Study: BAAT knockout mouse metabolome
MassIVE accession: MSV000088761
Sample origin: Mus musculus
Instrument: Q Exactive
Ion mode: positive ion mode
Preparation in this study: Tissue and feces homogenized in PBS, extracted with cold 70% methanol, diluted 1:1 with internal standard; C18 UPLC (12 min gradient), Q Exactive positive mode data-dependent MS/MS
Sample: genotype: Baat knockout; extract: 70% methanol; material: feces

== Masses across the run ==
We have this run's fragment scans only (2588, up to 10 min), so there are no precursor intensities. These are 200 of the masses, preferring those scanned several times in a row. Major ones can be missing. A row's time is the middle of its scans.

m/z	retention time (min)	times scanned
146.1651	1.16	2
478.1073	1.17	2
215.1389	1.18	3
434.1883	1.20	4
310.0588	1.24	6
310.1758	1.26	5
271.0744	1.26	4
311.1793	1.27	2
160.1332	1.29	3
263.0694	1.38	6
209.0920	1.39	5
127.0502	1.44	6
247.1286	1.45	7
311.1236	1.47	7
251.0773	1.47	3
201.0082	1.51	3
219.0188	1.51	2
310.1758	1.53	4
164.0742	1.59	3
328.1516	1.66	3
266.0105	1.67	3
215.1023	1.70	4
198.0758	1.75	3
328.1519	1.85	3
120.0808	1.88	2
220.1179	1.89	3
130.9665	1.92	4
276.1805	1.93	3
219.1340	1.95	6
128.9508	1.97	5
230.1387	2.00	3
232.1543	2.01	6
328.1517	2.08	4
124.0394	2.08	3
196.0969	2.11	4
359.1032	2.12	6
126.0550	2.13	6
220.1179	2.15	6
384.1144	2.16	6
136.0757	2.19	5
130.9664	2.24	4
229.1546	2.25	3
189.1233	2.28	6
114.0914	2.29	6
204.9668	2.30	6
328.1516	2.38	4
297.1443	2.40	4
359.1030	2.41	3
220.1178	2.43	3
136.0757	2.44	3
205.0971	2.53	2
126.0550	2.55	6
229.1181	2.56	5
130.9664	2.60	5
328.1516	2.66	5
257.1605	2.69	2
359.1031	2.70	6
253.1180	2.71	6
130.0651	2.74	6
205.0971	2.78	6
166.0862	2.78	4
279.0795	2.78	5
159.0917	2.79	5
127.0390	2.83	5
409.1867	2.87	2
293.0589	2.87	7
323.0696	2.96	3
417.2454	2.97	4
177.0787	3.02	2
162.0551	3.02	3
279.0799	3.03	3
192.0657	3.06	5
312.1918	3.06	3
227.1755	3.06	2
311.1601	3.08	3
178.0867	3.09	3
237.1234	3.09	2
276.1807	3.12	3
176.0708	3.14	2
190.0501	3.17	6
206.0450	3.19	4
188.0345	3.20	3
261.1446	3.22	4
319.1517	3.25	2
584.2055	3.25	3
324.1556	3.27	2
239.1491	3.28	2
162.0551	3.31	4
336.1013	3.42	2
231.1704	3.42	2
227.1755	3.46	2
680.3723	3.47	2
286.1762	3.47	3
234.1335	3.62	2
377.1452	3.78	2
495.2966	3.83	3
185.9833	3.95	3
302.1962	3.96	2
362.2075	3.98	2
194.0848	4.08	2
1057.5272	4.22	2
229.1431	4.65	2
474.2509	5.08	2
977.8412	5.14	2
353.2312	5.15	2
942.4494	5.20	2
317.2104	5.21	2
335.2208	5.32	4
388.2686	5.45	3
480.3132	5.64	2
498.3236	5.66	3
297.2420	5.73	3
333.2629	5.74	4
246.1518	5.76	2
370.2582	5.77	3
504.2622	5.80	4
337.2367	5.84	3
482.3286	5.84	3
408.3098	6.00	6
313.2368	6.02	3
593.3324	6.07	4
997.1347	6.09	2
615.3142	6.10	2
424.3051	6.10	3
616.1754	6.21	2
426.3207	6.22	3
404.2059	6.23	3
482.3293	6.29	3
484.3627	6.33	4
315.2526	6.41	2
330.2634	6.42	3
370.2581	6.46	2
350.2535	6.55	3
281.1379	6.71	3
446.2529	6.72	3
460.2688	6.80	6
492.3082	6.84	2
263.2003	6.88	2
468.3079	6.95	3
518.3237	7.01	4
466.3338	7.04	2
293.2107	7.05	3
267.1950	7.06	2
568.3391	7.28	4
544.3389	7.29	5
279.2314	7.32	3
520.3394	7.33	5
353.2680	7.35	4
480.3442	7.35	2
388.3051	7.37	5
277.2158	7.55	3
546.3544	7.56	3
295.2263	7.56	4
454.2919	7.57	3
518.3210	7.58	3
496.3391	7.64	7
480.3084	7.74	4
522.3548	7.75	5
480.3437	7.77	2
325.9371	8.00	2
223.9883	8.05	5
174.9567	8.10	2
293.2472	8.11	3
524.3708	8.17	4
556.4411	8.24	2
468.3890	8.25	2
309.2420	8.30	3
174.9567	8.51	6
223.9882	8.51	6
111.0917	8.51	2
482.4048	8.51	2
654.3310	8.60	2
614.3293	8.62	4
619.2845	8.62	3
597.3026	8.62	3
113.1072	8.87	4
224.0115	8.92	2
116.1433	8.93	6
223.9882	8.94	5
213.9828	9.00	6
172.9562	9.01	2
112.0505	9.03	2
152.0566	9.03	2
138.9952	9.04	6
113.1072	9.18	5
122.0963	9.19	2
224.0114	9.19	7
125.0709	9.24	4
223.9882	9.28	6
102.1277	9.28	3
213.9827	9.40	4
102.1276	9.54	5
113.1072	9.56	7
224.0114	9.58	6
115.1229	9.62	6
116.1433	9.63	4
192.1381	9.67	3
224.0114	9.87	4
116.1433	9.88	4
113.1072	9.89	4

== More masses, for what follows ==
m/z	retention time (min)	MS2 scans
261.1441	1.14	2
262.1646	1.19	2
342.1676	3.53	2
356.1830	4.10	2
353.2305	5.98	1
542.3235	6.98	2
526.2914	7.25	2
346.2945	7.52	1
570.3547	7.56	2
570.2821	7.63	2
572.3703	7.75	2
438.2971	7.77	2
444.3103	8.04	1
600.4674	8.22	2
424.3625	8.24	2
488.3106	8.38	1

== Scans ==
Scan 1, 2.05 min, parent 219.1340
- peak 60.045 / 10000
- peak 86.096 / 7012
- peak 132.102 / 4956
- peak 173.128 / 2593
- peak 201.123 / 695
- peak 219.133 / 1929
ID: Level 2: Serylleucine | C9H18N2O4 | [M+H]+ | CC(C)CC(NC(=O)C(N)CO)C(=O)O No standard was run, so an isomer is possible. Class: Organic acids and derivatives > Carboxylic acids and derivatives.
Peak assignments: 60.045 = C2H6NO+; 86.096 = C5H12N+; 132.102 = C6H14NO2+ (loss of C3H5NO2); 173.128 = C8H17N2O2+ (loss of CH2O2); 201.123 = C9H17N2O3+ (loss of H2O); 219.133 = C9H19N2O4+ precursor

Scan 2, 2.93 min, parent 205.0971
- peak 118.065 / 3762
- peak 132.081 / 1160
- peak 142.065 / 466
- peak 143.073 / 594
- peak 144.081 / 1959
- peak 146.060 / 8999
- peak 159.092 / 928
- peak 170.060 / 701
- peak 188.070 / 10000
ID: C11H12N2O2, seen as [M+H]+. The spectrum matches Tryptophan, c1[nH]c2ccccc2c1CC(N)C(=O)O (MSI level 2). Compound class: Indoles and derivatives.
Peak assignments: 118.065 = C8H8N+ (loss of C3H5NO2); 132.081 = C9H10N+ (loss of C2H3NO2); 142.065 = C10H8N+ (loss of CH5NO2); 144.081 = C10H10N+ (loss of CH3NO2); 146.060 = C9H8NO+ (loss of C2H5NO); 159.092 = C10H11N2+ tryptophan immonium; 170.060 = C11H8NO+ (loss of H2O + NH3); 188.070 = C11H10NO2+ (loss of NH3)

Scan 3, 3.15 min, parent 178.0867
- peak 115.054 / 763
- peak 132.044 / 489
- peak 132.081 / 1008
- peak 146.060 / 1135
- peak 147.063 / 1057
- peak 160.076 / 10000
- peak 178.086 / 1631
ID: Likely 5-Hydroxytryptophol, OCCc1c[nH]c2ccc(O)cc12 (C10H11NO2, [M+H]+). (p = 0.79). Class: Indoles and derivatives.
Peak assignments: 115.054 = C9H7+ (loss of CH5NO2); 132.044 = C8H6NO+ (loss of C2H6O); 132.081 = C9H10N+ (loss of CH2O2); 146.060 = C9H8NO+ (loss of CH4O); 160.076 = C10H10NO+ (loss of H2O); 178.086 = C10H12NO2+ precursor
Possible structures for C10H11NO2 [M+H]+ (probability): 0.79 5-Hydroxytryptophol, OCCc1c[nH]c2ccc(O)cc12; 0.21 something else

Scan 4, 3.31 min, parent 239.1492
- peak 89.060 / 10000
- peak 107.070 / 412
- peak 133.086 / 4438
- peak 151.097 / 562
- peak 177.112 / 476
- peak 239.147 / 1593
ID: Likely pentaethylene glycol, OCCOCCOCCOCCOCCO (C10H22O6, [M+H]+). (p = 0.90). Class: Organooxygen compounds.
Peak assignments: 89.060 = C4H9O2+; 107.070 = C4H11O3+; 133.086 = C6H13O3+; 151.097 = C6H15O4+ (loss of C4H8O2); 177.112 = C8H17O4+ (loss of C2H6O2); 239.147 = C10H23O6+ precursor
Possible structures for C10H22O6 [M+H]+ (probability): 0.90 pentaethylene glycol, OCCOCCOCCOCCOCCO; 0.10 something else

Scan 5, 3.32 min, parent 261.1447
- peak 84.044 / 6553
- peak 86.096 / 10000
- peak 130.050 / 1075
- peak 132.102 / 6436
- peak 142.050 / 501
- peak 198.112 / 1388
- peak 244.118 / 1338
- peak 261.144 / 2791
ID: Neutral formula C11H20N2O5 ([M+H]+); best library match gamma-Glutamylleucine, SMILES CC(C)CC(NC(=O)CCC(N)C(=O)O)C(=O)O. Stereochemistry is not determined. Belongs to Organic acids and derivatives / Carboxylic acids and derivatives.
Peak assignments: 84.044 = C4H6NO+; 86.096 = C5H12N+; 130.050 = C5H8NO3+; 132.102 = C6H14NO2+; 142.050 = C6H8NO3+; 198.112 = C10H16NO3+ (loss of CH5NO2); 244.118 = C11H18NO5+ (loss of NH3); 261.144 = C11H21N2O5+ precursor

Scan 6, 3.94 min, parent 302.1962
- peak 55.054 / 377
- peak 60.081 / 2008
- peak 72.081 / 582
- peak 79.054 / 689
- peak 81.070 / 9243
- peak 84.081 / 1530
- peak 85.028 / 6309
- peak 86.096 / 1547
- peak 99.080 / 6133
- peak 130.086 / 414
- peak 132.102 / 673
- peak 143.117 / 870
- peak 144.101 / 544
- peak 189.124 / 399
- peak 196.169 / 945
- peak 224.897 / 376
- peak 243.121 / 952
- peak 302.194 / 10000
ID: CAR 8:1;O, C15H27NO5, [M+H]+; acylcarnitine by its class-specific fragments.
Peak assignments: 55.054 = C4H7+; 60.081 = C3H10N+; 72.081 = C4H10N+; 79.054 = C6H7+; 81.070 = C6H9+; 84.081 = C5H10N+; 85.028 = C4H5O2+; 86.096 = C5H12N+; 99.080 = C6H11O+; 130.086 = C6H12NO2+; 132.102 = C6H14NO2+; 144.101 = C7H14NO2+; 196.169 = C12H22NO+; 302.194 = C15H28NO5+ precursor

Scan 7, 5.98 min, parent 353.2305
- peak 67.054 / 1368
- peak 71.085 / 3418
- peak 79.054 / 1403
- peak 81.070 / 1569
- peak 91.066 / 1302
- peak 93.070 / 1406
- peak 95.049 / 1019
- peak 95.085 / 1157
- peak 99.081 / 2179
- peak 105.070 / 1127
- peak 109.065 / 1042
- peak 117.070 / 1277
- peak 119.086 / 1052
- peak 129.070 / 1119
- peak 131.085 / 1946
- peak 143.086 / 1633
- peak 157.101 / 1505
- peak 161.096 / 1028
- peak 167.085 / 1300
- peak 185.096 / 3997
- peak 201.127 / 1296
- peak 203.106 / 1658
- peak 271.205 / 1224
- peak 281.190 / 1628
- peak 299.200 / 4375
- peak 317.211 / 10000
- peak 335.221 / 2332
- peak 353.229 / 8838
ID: [M+H]+ of C20H32O5. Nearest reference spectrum 13,14-dihydro-15-keto Prostaglandin D2, CCCCCC(=O)CCC1C(=O)CC(O)C1CC=CCCCC(=O)O; the fit is partial, so an isomer is as likely. Compound class: Lipids and lipid-like molecules > Fatty Acyls.
Peak assignments: 71.085 = C5H11+; 79.054 = C6H7+; 93.070 = C7H9+; 99.081 = C6H11O+; 105.070 = C8H9+; 109.065 = C7H9O+; 117.070 = C9H9+; 119.086 = C9H11+; 129.070 = C10H9+; 131.085 = C10H11+; 143.086 = C11H11+; 157.101 = C12H13+; 185.096 = C13H13O+; 281.190 = C20H25O+; 299.200 = C20H27O2+ (loss of 3 H2O); 317.211 = C20H29O3+ (loss of 2 H2O); 335.221 = C20H31O4+ (loss of H2O); 353.229 = C20H33O5+ precursor

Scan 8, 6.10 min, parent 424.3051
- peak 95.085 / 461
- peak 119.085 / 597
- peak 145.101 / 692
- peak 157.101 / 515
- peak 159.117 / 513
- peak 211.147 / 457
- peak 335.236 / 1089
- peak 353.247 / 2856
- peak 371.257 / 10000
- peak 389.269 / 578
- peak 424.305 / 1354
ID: Neutral formula C24H38O5 ([M+NH4]+); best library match 3-Dehydrocholic acid, SMILES CC(CCC(=O)O)C1CCC2C3C(O)CC4CC(=O)CCC4(C)C3CC(O)C12C. Compound class: Steroids and steroid derivatives.
Peak assignments: 95.085 = C7H11+; 119.085 = C9H11+; 145.101 = C11H13+; 157.101 = C12H13+; 159.117 = C12H15+; 211.147 = C16H19+; 335.236 = C24H31O+; 353.247 = C24H33O2+; 371.257 = C24H35O3+ (loss of 2 H2O + NH3); 424.305 = C24H42NO5+ precursor

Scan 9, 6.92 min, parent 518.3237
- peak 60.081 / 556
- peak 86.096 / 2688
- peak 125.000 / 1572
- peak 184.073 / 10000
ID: Level 3: LPC 18:3 | C26H48NO7P | [M+H]+.
Peak assignments: 60.081 = C3H10N+; 86.096 = C5H12N+; 125.000 = C2H6O4P+; 184.073 = C5H15NO4P+

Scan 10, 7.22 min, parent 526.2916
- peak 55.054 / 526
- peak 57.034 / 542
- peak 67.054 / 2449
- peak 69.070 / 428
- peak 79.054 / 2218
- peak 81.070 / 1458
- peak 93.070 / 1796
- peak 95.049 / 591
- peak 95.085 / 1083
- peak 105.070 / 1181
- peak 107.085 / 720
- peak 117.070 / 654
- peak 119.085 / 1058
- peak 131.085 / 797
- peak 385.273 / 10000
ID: Level 3: LPE 22:6 | C27H44NO7P | [M+H]+.
Peak assignments: 55.054 = C4H7+; 57.034 = C3H5O+; 67.054 = C5H7+; 69.070 = C5H9+; 79.054 = C6H7+; 81.070 = C6H9+; 93.070 = C7H9+; 95.049 = C6H7O+; 95.085 = C7H11+; 105.070 = C8H9+; 107.085 = C8H11+; 117.070 = C9H9+; 119.085 = C9H11+; 131.085 = C10H11+; 385.273 = C25H37O3+

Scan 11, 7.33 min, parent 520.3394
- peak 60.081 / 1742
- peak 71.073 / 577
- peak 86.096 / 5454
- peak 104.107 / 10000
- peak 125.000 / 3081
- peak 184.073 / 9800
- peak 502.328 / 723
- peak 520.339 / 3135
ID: [M+H]+ of LPC 18:2, C26H50NO7P (rule-based lipid annotation).
Peak assignments: 60.081 = C3H10N+; 86.096 = C5H12N+; 104.107 = C5H14NO+; 125.000 = C2H6O4P+; 184.073 = C5H15NO4P+; 502.328 = C26H49NO6P+ (loss of H2O); 520.339 = C26H51NO7P+ precursor

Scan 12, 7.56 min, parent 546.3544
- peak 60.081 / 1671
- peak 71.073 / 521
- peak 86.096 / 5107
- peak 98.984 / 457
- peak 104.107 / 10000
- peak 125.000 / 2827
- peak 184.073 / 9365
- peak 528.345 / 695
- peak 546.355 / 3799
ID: Fragments are those of a lysophosphatidylcholine. Mass fits LPC 20:3, C28H52NO7P, as [M+H]+.
Peak assignments: 60.081 = C3H10N+; 86.096 = C5H12N+; 98.984 = H4O4P+; 104.107 = C5H14NO+; 125.000 = C2H6O4P+; 184.073 = C5H15NO4P+; 528.345 = C28H51NO6P+ (loss of H2O); 546.355 = C28H53NO7P+ precursor

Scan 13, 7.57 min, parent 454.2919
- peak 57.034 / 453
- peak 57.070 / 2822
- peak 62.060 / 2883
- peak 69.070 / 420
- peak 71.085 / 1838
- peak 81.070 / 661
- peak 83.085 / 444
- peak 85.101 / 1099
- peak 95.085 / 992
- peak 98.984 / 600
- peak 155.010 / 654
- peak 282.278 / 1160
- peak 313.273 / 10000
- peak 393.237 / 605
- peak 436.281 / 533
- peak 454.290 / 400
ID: LPE 16:0, C21H44NO7P, [M+H]+; lysophosphatidylethanolamine by its class-specific fragments.
Peak assignments: 57.034 = C3H5O+; 57.070 = C4H9+; 62.060 = C2H8NO+; 69.070 = C5H9+; 71.085 = C5H11+; 81.070 = C6H9+; 83.085 = C6H11+; 85.101 = C6H13+; 95.085 = C7H11+; 98.984 = H4O4P+; 155.010 = C3H8O5P+; 282.278 = C18H36NO+; 313.273 = C19H37O3+; 436.281 = C21H43NO6P+ (loss of H2O); 454.290 = C21H45NO7P+ precursor

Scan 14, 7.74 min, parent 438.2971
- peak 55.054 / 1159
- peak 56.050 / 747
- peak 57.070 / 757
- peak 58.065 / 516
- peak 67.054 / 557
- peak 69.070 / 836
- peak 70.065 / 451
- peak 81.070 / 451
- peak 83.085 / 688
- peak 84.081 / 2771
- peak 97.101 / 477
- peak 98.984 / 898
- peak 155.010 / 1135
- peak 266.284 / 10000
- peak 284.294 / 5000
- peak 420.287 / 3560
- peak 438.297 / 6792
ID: [M+H]+ of C21H44NO6P. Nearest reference: LPE O-16:1; the fit is partial. (ether lysophosphatidylethanolamine).
Peak assignments: 81.070 = C6H9+; 83.085 = C6H11+; 84.081 = C5H10N+; 97.101 = C7H13+; 98.984 = H4O4P+; 155.010 = C3H8O5P+; 266.284 = C18H36N+; 284.294 = C18H38NO+; 420.287 = C21H43NO5P+ (loss of H2O); 438.297 = C21H45NO6P+ precursor

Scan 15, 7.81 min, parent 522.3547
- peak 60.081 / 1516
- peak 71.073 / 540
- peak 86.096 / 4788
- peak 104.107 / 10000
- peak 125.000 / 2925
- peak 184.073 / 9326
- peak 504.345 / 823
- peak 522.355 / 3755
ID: LPC 18:1, C26H52NO7P, [M+H]+; lysophosphatidylcholine by its class-specific fragments.
Peak assignments: 60.081 = C3H10N+; 86.096 = C5H12N+; 104.107 = C5H14NO+; 125.000 = C2H6O4P+; 184.073 = C5H15NO4P+; 504.345 = C26H51NO6P+ (loss of H2O); 522.355 = C26H53NO7P+ precursor

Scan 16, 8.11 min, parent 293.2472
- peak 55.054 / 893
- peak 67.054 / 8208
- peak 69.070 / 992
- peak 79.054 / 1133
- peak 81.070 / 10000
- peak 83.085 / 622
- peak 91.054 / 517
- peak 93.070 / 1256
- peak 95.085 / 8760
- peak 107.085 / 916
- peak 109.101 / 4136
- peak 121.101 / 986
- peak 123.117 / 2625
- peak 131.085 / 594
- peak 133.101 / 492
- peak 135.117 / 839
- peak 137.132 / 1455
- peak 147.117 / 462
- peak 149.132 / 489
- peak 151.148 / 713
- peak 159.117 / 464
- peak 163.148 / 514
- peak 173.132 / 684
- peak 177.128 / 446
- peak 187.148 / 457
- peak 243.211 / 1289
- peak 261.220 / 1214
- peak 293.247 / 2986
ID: A weak lead: FA 18:3 methyl ester, C19H32O2, [M+H]+. (p = 0.59).
Peak assignments: 55.054 = C4H7+; 67.054 = C5H7+; 69.070 = C5H9+; 79.054 = C6H7+; 81.070 = C6H9+; 83.085 = C6H11+; 91.054 = C7H7+; 93.070 = C7H9+; 95.085 = C7H11+; 107.085 = C8H11+; 109.101 = C8H13+; 121.101 = C9H13+; 123.117 = C9H15+; 131.085 = C10H11+; 133.101 = C10H13+; 135.117 = C10H15+; 137.132 = C10H17+; 147.117 = C11H15+; 149.132 = C11H17+; 151.148 = C11H19+; 159.117 = C12H15+; 163.148 = C12H19+; 177.128 = C12H17O+; 243.211 = C18H27+; 261.220 = C18H29O+ (loss of CH4O); 293.247 = C19H33O2+ precursor

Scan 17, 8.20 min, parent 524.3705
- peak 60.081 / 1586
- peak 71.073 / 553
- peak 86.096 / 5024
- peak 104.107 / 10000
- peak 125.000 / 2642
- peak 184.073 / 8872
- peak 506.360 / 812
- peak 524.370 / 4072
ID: Level 3: LPC 18:0 | C26H54NO7P | [M+H]+.
Peak assignments: 60.081 = C3H10N+; 86.096 = C5H12N+; 104.107 = C5H14NO+; 125.000 = C2H6O4P+; 184.073 = C5H15NO4P+; 506.360 = C26H53NO6P+ (loss of H2O); 524.370 = C26H55NO7P+ precursor

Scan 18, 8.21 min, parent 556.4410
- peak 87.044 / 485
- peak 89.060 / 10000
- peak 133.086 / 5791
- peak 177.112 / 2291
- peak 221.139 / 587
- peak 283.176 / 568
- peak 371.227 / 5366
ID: [M+NH4]+ of C28H58O9; probably Octaethylene glycol monododecyl ether, CCCCCCCCCCCCOCCOCCOCCOCCOCCOCCOCCOCCO or a near isomer. (p = 0.74). Class: Organooxygen compounds.
Peak assignments: 87.044 = C4H7O2+; 89.060 = C4H9O2+; 133.086 = C6H13O3+; 177.112 = C8H17O4+; 221.139 = C10H21O5+; 283.176 = C12H27O7+; 371.227 = C16H35O9+

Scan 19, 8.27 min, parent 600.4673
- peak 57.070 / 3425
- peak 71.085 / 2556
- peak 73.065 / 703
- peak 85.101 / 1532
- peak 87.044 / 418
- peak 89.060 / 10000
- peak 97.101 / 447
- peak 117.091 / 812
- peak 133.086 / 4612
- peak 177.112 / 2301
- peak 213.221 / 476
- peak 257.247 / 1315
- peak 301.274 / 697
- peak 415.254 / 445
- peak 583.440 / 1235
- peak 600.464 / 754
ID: Neutral formula C30H62O10 ([M+NH4]+); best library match Polidocanol, SMILES CCCCCCCCCCCCOCCOCCOCCOCCOCCOCCOCCOCCOCCO. The spectrum does not place double bonds or branches. Belongs to Organooxygen compounds.
Peak assignments: 57.070 = C4H9+; 71.085 = C5H11+; 73.065 = C4H9O+; 85.101 = C6H13+; 87.044 = C4H7O2+; 89.060 = C4H9O2+; 97.101 = C7H13+; 117.091 = C6H13O2+; 133.086 = C6H13O3+; 177.112 = C8H17O4+; 213.221 = C14H29O+; 257.247 = C16H33O2+; 301.274 = C18H37O3+; 415.254 = C18H39O10+; 583.440 = C30H63O10+ (loss of NH3); 600.464 = C30H66NO10+ precursor

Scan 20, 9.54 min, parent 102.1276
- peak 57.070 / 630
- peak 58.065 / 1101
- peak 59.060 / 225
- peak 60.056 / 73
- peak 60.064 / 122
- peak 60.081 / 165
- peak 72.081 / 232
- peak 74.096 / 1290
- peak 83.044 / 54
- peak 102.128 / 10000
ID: Likely Triethylamine, CCN(CC)CC (C6H15N, [M+H]+). (p = 0.76). Class: Organonitrogen compounds.
Peak assignments: 57.070 = C4H9+ (loss of C2H7N); 58.065 = C3H8N+ (loss of C3H8); 60.081 = C3H10N+ (loss of C3H6); 72.081 = C4H10N+ (loss of C2H6); 74.096 = C4H12N+ (loss of C2H4); 102.128 = C6H16N+ precursor
Possible structures for C6H15N [M+H]+ (probability): 0.76 Triethylamine, CCN(CC)CC; 0.24 something else

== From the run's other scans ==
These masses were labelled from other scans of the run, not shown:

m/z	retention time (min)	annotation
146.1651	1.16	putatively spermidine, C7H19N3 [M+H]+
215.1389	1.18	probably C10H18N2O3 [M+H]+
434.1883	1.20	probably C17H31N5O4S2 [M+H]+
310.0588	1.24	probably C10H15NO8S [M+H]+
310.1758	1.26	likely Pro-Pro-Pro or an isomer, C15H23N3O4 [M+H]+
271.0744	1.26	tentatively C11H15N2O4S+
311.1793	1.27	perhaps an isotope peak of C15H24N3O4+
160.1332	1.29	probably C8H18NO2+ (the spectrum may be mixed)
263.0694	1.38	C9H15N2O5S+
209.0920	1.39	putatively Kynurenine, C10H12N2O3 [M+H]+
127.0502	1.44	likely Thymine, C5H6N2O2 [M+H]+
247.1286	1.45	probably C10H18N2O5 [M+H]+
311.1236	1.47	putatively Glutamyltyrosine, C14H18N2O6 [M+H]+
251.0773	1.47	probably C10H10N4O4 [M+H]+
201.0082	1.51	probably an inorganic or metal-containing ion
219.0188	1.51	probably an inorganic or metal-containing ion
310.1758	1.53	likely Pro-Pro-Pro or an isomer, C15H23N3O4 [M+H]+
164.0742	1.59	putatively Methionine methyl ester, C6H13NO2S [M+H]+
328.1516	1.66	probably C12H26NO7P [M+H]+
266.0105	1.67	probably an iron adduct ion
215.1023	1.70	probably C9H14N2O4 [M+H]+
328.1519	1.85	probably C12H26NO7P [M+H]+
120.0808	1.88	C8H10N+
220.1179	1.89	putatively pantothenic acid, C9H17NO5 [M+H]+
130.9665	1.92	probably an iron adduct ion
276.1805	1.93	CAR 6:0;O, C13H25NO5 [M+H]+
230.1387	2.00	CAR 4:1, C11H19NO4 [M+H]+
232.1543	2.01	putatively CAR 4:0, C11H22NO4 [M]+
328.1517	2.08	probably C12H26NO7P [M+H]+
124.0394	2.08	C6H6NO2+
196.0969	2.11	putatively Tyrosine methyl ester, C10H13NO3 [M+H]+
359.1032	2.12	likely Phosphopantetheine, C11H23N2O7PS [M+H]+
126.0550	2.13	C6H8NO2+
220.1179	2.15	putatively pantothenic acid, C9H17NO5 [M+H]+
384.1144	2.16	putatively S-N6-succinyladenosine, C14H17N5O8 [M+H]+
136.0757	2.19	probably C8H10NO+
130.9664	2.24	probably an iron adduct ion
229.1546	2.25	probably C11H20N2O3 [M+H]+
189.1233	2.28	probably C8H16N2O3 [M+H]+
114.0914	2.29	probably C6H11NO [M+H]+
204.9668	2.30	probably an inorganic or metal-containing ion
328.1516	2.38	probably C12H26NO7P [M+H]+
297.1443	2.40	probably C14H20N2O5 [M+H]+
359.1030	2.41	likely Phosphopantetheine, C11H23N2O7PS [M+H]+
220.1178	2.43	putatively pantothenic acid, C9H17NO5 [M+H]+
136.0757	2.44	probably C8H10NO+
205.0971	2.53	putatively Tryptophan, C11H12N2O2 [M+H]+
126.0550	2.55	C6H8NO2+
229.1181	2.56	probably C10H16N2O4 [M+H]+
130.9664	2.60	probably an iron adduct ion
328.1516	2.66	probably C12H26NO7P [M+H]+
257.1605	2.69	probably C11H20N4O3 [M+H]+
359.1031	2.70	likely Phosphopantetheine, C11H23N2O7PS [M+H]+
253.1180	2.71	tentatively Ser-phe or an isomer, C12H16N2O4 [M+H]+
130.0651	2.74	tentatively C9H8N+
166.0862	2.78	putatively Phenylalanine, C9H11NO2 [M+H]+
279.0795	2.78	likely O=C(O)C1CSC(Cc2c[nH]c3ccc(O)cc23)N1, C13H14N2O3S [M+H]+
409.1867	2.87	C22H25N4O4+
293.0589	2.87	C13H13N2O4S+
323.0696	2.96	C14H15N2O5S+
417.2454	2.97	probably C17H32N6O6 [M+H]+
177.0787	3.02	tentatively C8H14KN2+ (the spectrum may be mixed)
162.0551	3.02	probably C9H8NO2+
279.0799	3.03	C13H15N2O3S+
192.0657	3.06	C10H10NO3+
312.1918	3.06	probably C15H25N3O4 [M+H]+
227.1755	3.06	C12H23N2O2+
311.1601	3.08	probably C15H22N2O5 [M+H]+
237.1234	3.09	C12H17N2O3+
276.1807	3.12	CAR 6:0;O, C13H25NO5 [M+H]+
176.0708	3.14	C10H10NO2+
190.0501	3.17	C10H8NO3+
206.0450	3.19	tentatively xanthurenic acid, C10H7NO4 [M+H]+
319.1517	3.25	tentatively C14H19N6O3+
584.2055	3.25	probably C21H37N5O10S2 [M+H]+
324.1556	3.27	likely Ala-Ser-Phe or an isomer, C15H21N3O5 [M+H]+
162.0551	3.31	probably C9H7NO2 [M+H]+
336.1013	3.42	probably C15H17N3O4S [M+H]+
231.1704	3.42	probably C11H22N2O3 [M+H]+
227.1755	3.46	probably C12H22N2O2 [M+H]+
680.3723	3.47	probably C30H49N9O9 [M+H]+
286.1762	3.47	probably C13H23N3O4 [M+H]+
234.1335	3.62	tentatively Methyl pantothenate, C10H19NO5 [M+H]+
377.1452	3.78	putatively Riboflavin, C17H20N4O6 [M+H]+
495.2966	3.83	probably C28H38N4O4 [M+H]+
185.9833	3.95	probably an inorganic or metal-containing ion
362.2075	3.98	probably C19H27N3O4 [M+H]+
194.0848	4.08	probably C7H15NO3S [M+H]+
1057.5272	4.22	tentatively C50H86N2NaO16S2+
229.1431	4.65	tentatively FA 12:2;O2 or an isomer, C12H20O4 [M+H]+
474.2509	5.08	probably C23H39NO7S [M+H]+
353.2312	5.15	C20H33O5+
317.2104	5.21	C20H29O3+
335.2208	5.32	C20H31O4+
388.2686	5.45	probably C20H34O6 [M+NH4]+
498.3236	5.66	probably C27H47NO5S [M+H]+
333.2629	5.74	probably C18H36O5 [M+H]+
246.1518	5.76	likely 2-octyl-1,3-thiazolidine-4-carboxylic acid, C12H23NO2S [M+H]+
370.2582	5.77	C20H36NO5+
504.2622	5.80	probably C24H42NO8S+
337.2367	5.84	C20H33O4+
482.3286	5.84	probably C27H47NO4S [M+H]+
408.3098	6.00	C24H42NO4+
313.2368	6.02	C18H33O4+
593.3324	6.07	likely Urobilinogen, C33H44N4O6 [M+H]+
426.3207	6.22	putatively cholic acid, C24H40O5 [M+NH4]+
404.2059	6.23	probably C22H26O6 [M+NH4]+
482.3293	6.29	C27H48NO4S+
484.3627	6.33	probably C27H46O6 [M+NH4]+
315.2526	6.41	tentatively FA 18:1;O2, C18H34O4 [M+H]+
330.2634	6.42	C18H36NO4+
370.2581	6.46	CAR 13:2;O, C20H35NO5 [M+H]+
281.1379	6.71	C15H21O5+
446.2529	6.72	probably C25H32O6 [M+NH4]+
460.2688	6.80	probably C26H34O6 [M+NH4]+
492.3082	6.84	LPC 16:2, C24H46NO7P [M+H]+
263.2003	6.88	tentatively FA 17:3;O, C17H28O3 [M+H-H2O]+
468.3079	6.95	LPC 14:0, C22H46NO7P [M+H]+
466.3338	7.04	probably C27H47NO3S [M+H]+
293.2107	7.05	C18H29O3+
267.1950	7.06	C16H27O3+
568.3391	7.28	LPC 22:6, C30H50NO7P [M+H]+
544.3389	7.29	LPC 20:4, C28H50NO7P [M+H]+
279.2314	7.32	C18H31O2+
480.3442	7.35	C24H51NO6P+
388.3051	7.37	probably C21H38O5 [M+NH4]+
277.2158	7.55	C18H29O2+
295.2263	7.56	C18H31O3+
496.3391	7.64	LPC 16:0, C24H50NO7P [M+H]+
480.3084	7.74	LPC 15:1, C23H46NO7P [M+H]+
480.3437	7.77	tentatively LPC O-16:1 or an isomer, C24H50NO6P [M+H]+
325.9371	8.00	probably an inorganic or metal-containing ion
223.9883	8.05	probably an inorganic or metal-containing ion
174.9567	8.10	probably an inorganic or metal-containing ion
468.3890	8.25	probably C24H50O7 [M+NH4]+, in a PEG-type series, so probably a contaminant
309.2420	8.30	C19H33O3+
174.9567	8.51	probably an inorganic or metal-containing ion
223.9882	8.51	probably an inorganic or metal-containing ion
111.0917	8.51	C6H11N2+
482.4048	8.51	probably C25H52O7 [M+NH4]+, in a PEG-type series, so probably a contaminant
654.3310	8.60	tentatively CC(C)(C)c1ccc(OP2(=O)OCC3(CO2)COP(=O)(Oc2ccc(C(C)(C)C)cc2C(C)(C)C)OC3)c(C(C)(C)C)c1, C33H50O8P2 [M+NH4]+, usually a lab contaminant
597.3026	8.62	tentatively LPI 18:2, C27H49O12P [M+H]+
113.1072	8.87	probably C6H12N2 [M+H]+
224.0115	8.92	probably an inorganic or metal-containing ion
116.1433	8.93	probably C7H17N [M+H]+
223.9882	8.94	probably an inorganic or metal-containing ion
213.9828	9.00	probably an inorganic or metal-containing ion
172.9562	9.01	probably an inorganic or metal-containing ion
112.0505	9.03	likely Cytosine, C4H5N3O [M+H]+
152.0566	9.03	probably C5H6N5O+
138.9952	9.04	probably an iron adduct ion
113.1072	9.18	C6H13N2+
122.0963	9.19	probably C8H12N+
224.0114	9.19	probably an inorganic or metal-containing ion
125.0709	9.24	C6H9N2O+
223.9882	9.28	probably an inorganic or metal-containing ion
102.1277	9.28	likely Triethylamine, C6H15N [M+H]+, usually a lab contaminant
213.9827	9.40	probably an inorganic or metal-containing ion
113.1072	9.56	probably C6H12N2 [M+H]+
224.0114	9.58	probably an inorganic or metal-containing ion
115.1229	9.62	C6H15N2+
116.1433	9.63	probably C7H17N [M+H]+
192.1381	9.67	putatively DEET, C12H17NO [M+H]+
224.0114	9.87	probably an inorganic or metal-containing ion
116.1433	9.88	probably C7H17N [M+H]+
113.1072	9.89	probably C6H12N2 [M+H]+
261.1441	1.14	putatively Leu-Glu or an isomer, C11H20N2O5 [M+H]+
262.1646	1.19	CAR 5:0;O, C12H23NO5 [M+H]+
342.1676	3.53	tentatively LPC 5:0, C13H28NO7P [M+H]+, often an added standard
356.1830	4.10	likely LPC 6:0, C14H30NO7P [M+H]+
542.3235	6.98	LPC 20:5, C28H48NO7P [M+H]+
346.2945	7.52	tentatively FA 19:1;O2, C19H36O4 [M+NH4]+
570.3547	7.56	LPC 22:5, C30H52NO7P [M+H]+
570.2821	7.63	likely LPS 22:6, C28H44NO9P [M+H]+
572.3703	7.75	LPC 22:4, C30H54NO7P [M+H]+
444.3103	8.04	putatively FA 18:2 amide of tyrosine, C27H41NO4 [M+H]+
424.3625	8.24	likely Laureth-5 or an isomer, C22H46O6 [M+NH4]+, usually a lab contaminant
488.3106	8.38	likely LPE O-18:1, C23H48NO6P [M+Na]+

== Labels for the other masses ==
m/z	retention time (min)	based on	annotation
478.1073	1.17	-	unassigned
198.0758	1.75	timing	probably [M+H-NH3]+ of the molecule that gives 215.1023 (C9H14N2O4)
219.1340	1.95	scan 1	putatively Serylleucine or an isomer, C9H18N2O4 [M+H]+
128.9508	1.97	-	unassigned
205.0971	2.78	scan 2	putatively Tryptophan, C11H12N2O2 [M+H]+
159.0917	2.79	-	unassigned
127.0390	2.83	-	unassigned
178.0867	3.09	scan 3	likely 5-Hydroxytryptophol, C10H11NO2 [M+H]+
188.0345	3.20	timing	probably [M+H-H2O]+ of the molecule that gives 206.0450 (tentatively xanthurenic acid)
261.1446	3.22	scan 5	putatively gamma-Glutamylleucine or an isomer, C11H20N2O5 [M+H]+
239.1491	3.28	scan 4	likely pentaethylene glycol, C10H22O6 [M+H]+, usually a lab contaminant
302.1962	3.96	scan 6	CAR 8:1;O, C15H27NO5 [M+H]+
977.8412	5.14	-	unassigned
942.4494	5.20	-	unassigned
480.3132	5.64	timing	probably [M+H-H2O]+ of the molecule that gives 498.3236 (C27H47NO5S)
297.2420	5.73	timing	probably [M+H-2H2O]+ of the molecule that gives 333.2629 (C18H36O5)
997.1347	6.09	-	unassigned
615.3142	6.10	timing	probably [M+Na]+ of the molecule that gives 593.3324 (likely Urobilinogen)
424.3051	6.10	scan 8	putatively 3-Dehydrocholic acid, C24H38O5 [M+NH4]+
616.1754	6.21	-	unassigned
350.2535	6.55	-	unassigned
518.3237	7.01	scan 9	LPC 18:3, C26H48NO7P [M+H]+
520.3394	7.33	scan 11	LPC 18:2, C26H50NO7P [M+H]+
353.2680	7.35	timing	probably [M+H-H2O]+ of the molecule that gives 388.3051 (C21H38O5)
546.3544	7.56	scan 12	LPC 20:3, C28H52NO7P [M+H]+
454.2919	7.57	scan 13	LPE 16:0, C21H44NO7P [M+H]+
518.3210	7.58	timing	probably [M+Na]+ of the molecule that gives 496.3391 (LPC 16:0)
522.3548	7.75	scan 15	LPC 18:1, C26H52NO7P [M+H]+
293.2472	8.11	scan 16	tentatively FA 18:3 methyl ester, C19H32O2 [M+H]+
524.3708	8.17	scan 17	LPC 18:0, C26H54NO7P [M+H]+
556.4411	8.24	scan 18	likely Octaethylene glycol monododecyl ether or an isomer, C28H58O9 [M+NH4]+, usually a lab contaminant
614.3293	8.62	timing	probably [M+NH4]+ of the molecule that gives 597.3026 (tentatively LPI 18:2)
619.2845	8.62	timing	probably [M+Na]+ of the molecule that gives 597.3026 (tentatively LPI 18:2)
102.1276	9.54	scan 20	likely Triethylamine, C6H15N [M+H]+, usually a lab contaminant
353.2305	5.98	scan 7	tentatively 13,14-dihydro-15-keto Prostaglandin D2 or an isomer, C20H32O5 [M+H]+
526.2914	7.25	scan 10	LPE 22:6, C27H44NO7P [M+H]+
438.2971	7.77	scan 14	tentatively LPE O-16:1 or an isomer, C21H44NO6P [M+H]+
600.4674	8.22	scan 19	putatively Polidocanol or an isomer, C30H62O10 [M+NH4]+, usually a lab contaminant

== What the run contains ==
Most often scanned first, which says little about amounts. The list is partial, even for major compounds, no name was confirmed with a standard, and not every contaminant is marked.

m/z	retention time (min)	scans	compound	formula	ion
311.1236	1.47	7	putatively Glutamyltyrosine	C14H18N2O6	[M+H]+
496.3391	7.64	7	LPC 16:0	C24H50NO7P	[M+H]+
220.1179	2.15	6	putatively pantothenic acid	C9H17NO5	[M+H]+
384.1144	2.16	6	putatively S-N6-succinyladenosine	C14H17N5O8	[M+H]+
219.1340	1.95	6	putatively Serylleucine or an isomer	C9H18N2O4	[M+H]+
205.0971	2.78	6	putatively Tryptophan	C11H12N2O2	[M+H]+
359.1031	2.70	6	likely Phosphopantetheine	C11H23N2O7PS	[M+H]+
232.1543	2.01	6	putatively CAR 4:0	C11H22NO4	[M]+
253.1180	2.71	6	tentatively Ser-phe or an isomer	C12H16N2O4	[M+H]+
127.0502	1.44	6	likely Thymine	C5H6N2O2	[M+H]+
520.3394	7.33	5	LPC 18:2	C26H50NO7P	[M+H]+
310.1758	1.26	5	likely Pro-Pro-Pro or an isomer	C15H23N3O4	[M+H]+
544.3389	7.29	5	LPC 20:4	C28H50NO7P	[M+H]+
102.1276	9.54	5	likely Triethylamine, usually a lab contaminant	C6H15N	[M+H]+
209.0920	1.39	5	putatively Kynurenine	C10H12N2O3	[M+H]+
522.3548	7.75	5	LPC 18:1	C26H52NO7P	[M+H]+
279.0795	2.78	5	likely O=C(O)C1CSC(Cc2c[nH]c3ccc(O)cc23)N1	C13H14N2O3S	[M+H]+
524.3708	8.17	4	LPC 18:0	C26H54NO7P	[M+H]+
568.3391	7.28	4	LPC 22:6	C30H50NO7P	[M+H]+
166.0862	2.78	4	putatively Phenylalanine	C9H11NO2	[M+H]+
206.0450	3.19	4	tentatively xanthurenic acid	C10H7NO4	[M+H]+
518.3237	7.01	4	LPC 18:3	C26H48NO7P	[M+H]+
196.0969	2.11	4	putatively Tyrosine methyl ester	C10H13NO3	[M+H]+
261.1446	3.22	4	putatively gamma-Glutamylleucine or an isomer	C11H20N2O5	[M+H]+
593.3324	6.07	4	likely Urobilinogen	C33H44N4O6	[M+H]+
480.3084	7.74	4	LPC 15:1	C23H46NO7P	[M+H]+
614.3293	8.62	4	tentatively LPI 18:2	C27H49O12P	probably [M+NH4]+
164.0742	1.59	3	putatively Methionine methyl ester	C6H13NO2S	[M+H]+
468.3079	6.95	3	LPC 14:0	C22H46NO7P	[M+H]+
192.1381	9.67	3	putatively DEET	C12H17NO	[M+H]+
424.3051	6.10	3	putatively 3-Dehydrocholic acid	C24H38O5	[M+NH4]+
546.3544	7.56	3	LPC 20:3	C28H52NO7P	[M+H]+
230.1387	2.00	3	CAR 4:1	C11H19NO4	[M+H]+
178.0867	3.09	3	likely 5-Hydroxytryptophol	C10H11NO2	[M+H]+
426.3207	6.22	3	putatively cholic acid	C24H40O5	[M+NH4]+
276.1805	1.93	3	CAR 6:0;O	C13H25NO5	[M+H]+
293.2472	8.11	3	tentatively FA 18:3 methyl ester	C19H32O2	[M+H]+
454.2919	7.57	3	LPE 16:0	C21H44NO7P	[M+H]+
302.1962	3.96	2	CAR 8:1;O	C15H27NO5	[M+H]+
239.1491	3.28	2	likely pentaethylene glycol, usually a lab contaminant	C10H22O6	[M+H]+
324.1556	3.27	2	likely Ala-Ser-Phe or an isomer	C15H21N3O5	[M+H]+
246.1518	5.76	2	likely 2-octyl-1,3-thiazolidine-4-carboxylic acid	C12H23NO2S	[M+H]+
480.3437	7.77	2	tentatively LPC O-16:1 or an isomer	C24H50NO6P	[M+H]+
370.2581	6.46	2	CAR 13:2;O	C20H35NO5	[M+H]+
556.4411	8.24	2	likely Octaethylene glycol monododecyl ether or an isomer, usually a lab contaminant	C28H58O9	[M+NH4]+
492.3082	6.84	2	LPC 16:2	C24H46NO7P	[M+H]+
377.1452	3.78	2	putatively Riboflavin	C17H20N4O6	[M+H]+
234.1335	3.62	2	tentatively Methyl pantothenate	C10H19NO5	[M+H]+
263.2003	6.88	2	tentatively FA 17:3;O	C17H28O3	[M+H-H2O]+
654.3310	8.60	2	tentatively CC(C)(C)c1ccc(OP2(=O)OCC3(CO2)COP(=O)(Oc2ccc(C(C)(C)C)cc2C(C)(C)C)OC3)c(C(C)(C)C)c1, usually a lab contaminant	C33H50O8P2	[M+NH4]+
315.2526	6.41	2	tentatively FA 18:1;O2	C18H34O4	[M+H]+
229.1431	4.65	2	tentatively FA 12:2;O2 or an isomer	C12H20O4	[M+H]+
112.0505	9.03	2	likely Cytosine	C4H5N3O	[M+H]+
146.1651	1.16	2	putatively spermidine	C7H19N3	[M+H]+
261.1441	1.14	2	putatively Leu-Glu or an isomer	C11H20N2O5	[M+H]+
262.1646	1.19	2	CAR 5:0;O	C12H23NO5	[M+H]+
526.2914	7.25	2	LPE 22:6	C27H44NO7P	[M+H]+
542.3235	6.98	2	LPC 20:5	C28H48NO7P	[M+H]+
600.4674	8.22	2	putatively Polidocanol or an isomer, usually a lab contaminant	C30H62O10	[M+NH4]+
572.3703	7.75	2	LPC 22:4	C30H54NO7P	[M+H]+
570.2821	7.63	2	likely LPS 22:6	C28H44NO9P	[M+H]+
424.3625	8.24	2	likely Laureth-5 or an isomer, usually a lab contaminant	C22H46O6	[M+NH4]+
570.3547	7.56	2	LPC 22:5	C30H52NO7P	[M+H]+
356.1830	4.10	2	likely LPC 6:0	C14H30NO7P	[M+H]+
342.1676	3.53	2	tentatively LPC 5:0, often an added standard	C13H28NO7P	[M+H]+
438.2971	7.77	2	tentatively LPE O-16:1 or an isomer	C21H44NO6P	[M+H]+
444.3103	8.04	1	putatively FA 18:2 amide of tyrosine	C27H41NO4	[M+H]+
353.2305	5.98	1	tentatively 13,14-dihydro-15-keto Prostaglandin D2 or an isomer	C20H32O5	[M+H]+
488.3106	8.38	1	likely LPE O-18:1	C23H48NO6P	[M+Na]+
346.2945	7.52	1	tentatively FA 19:1;O2	C19H36O4	[M+NH4]+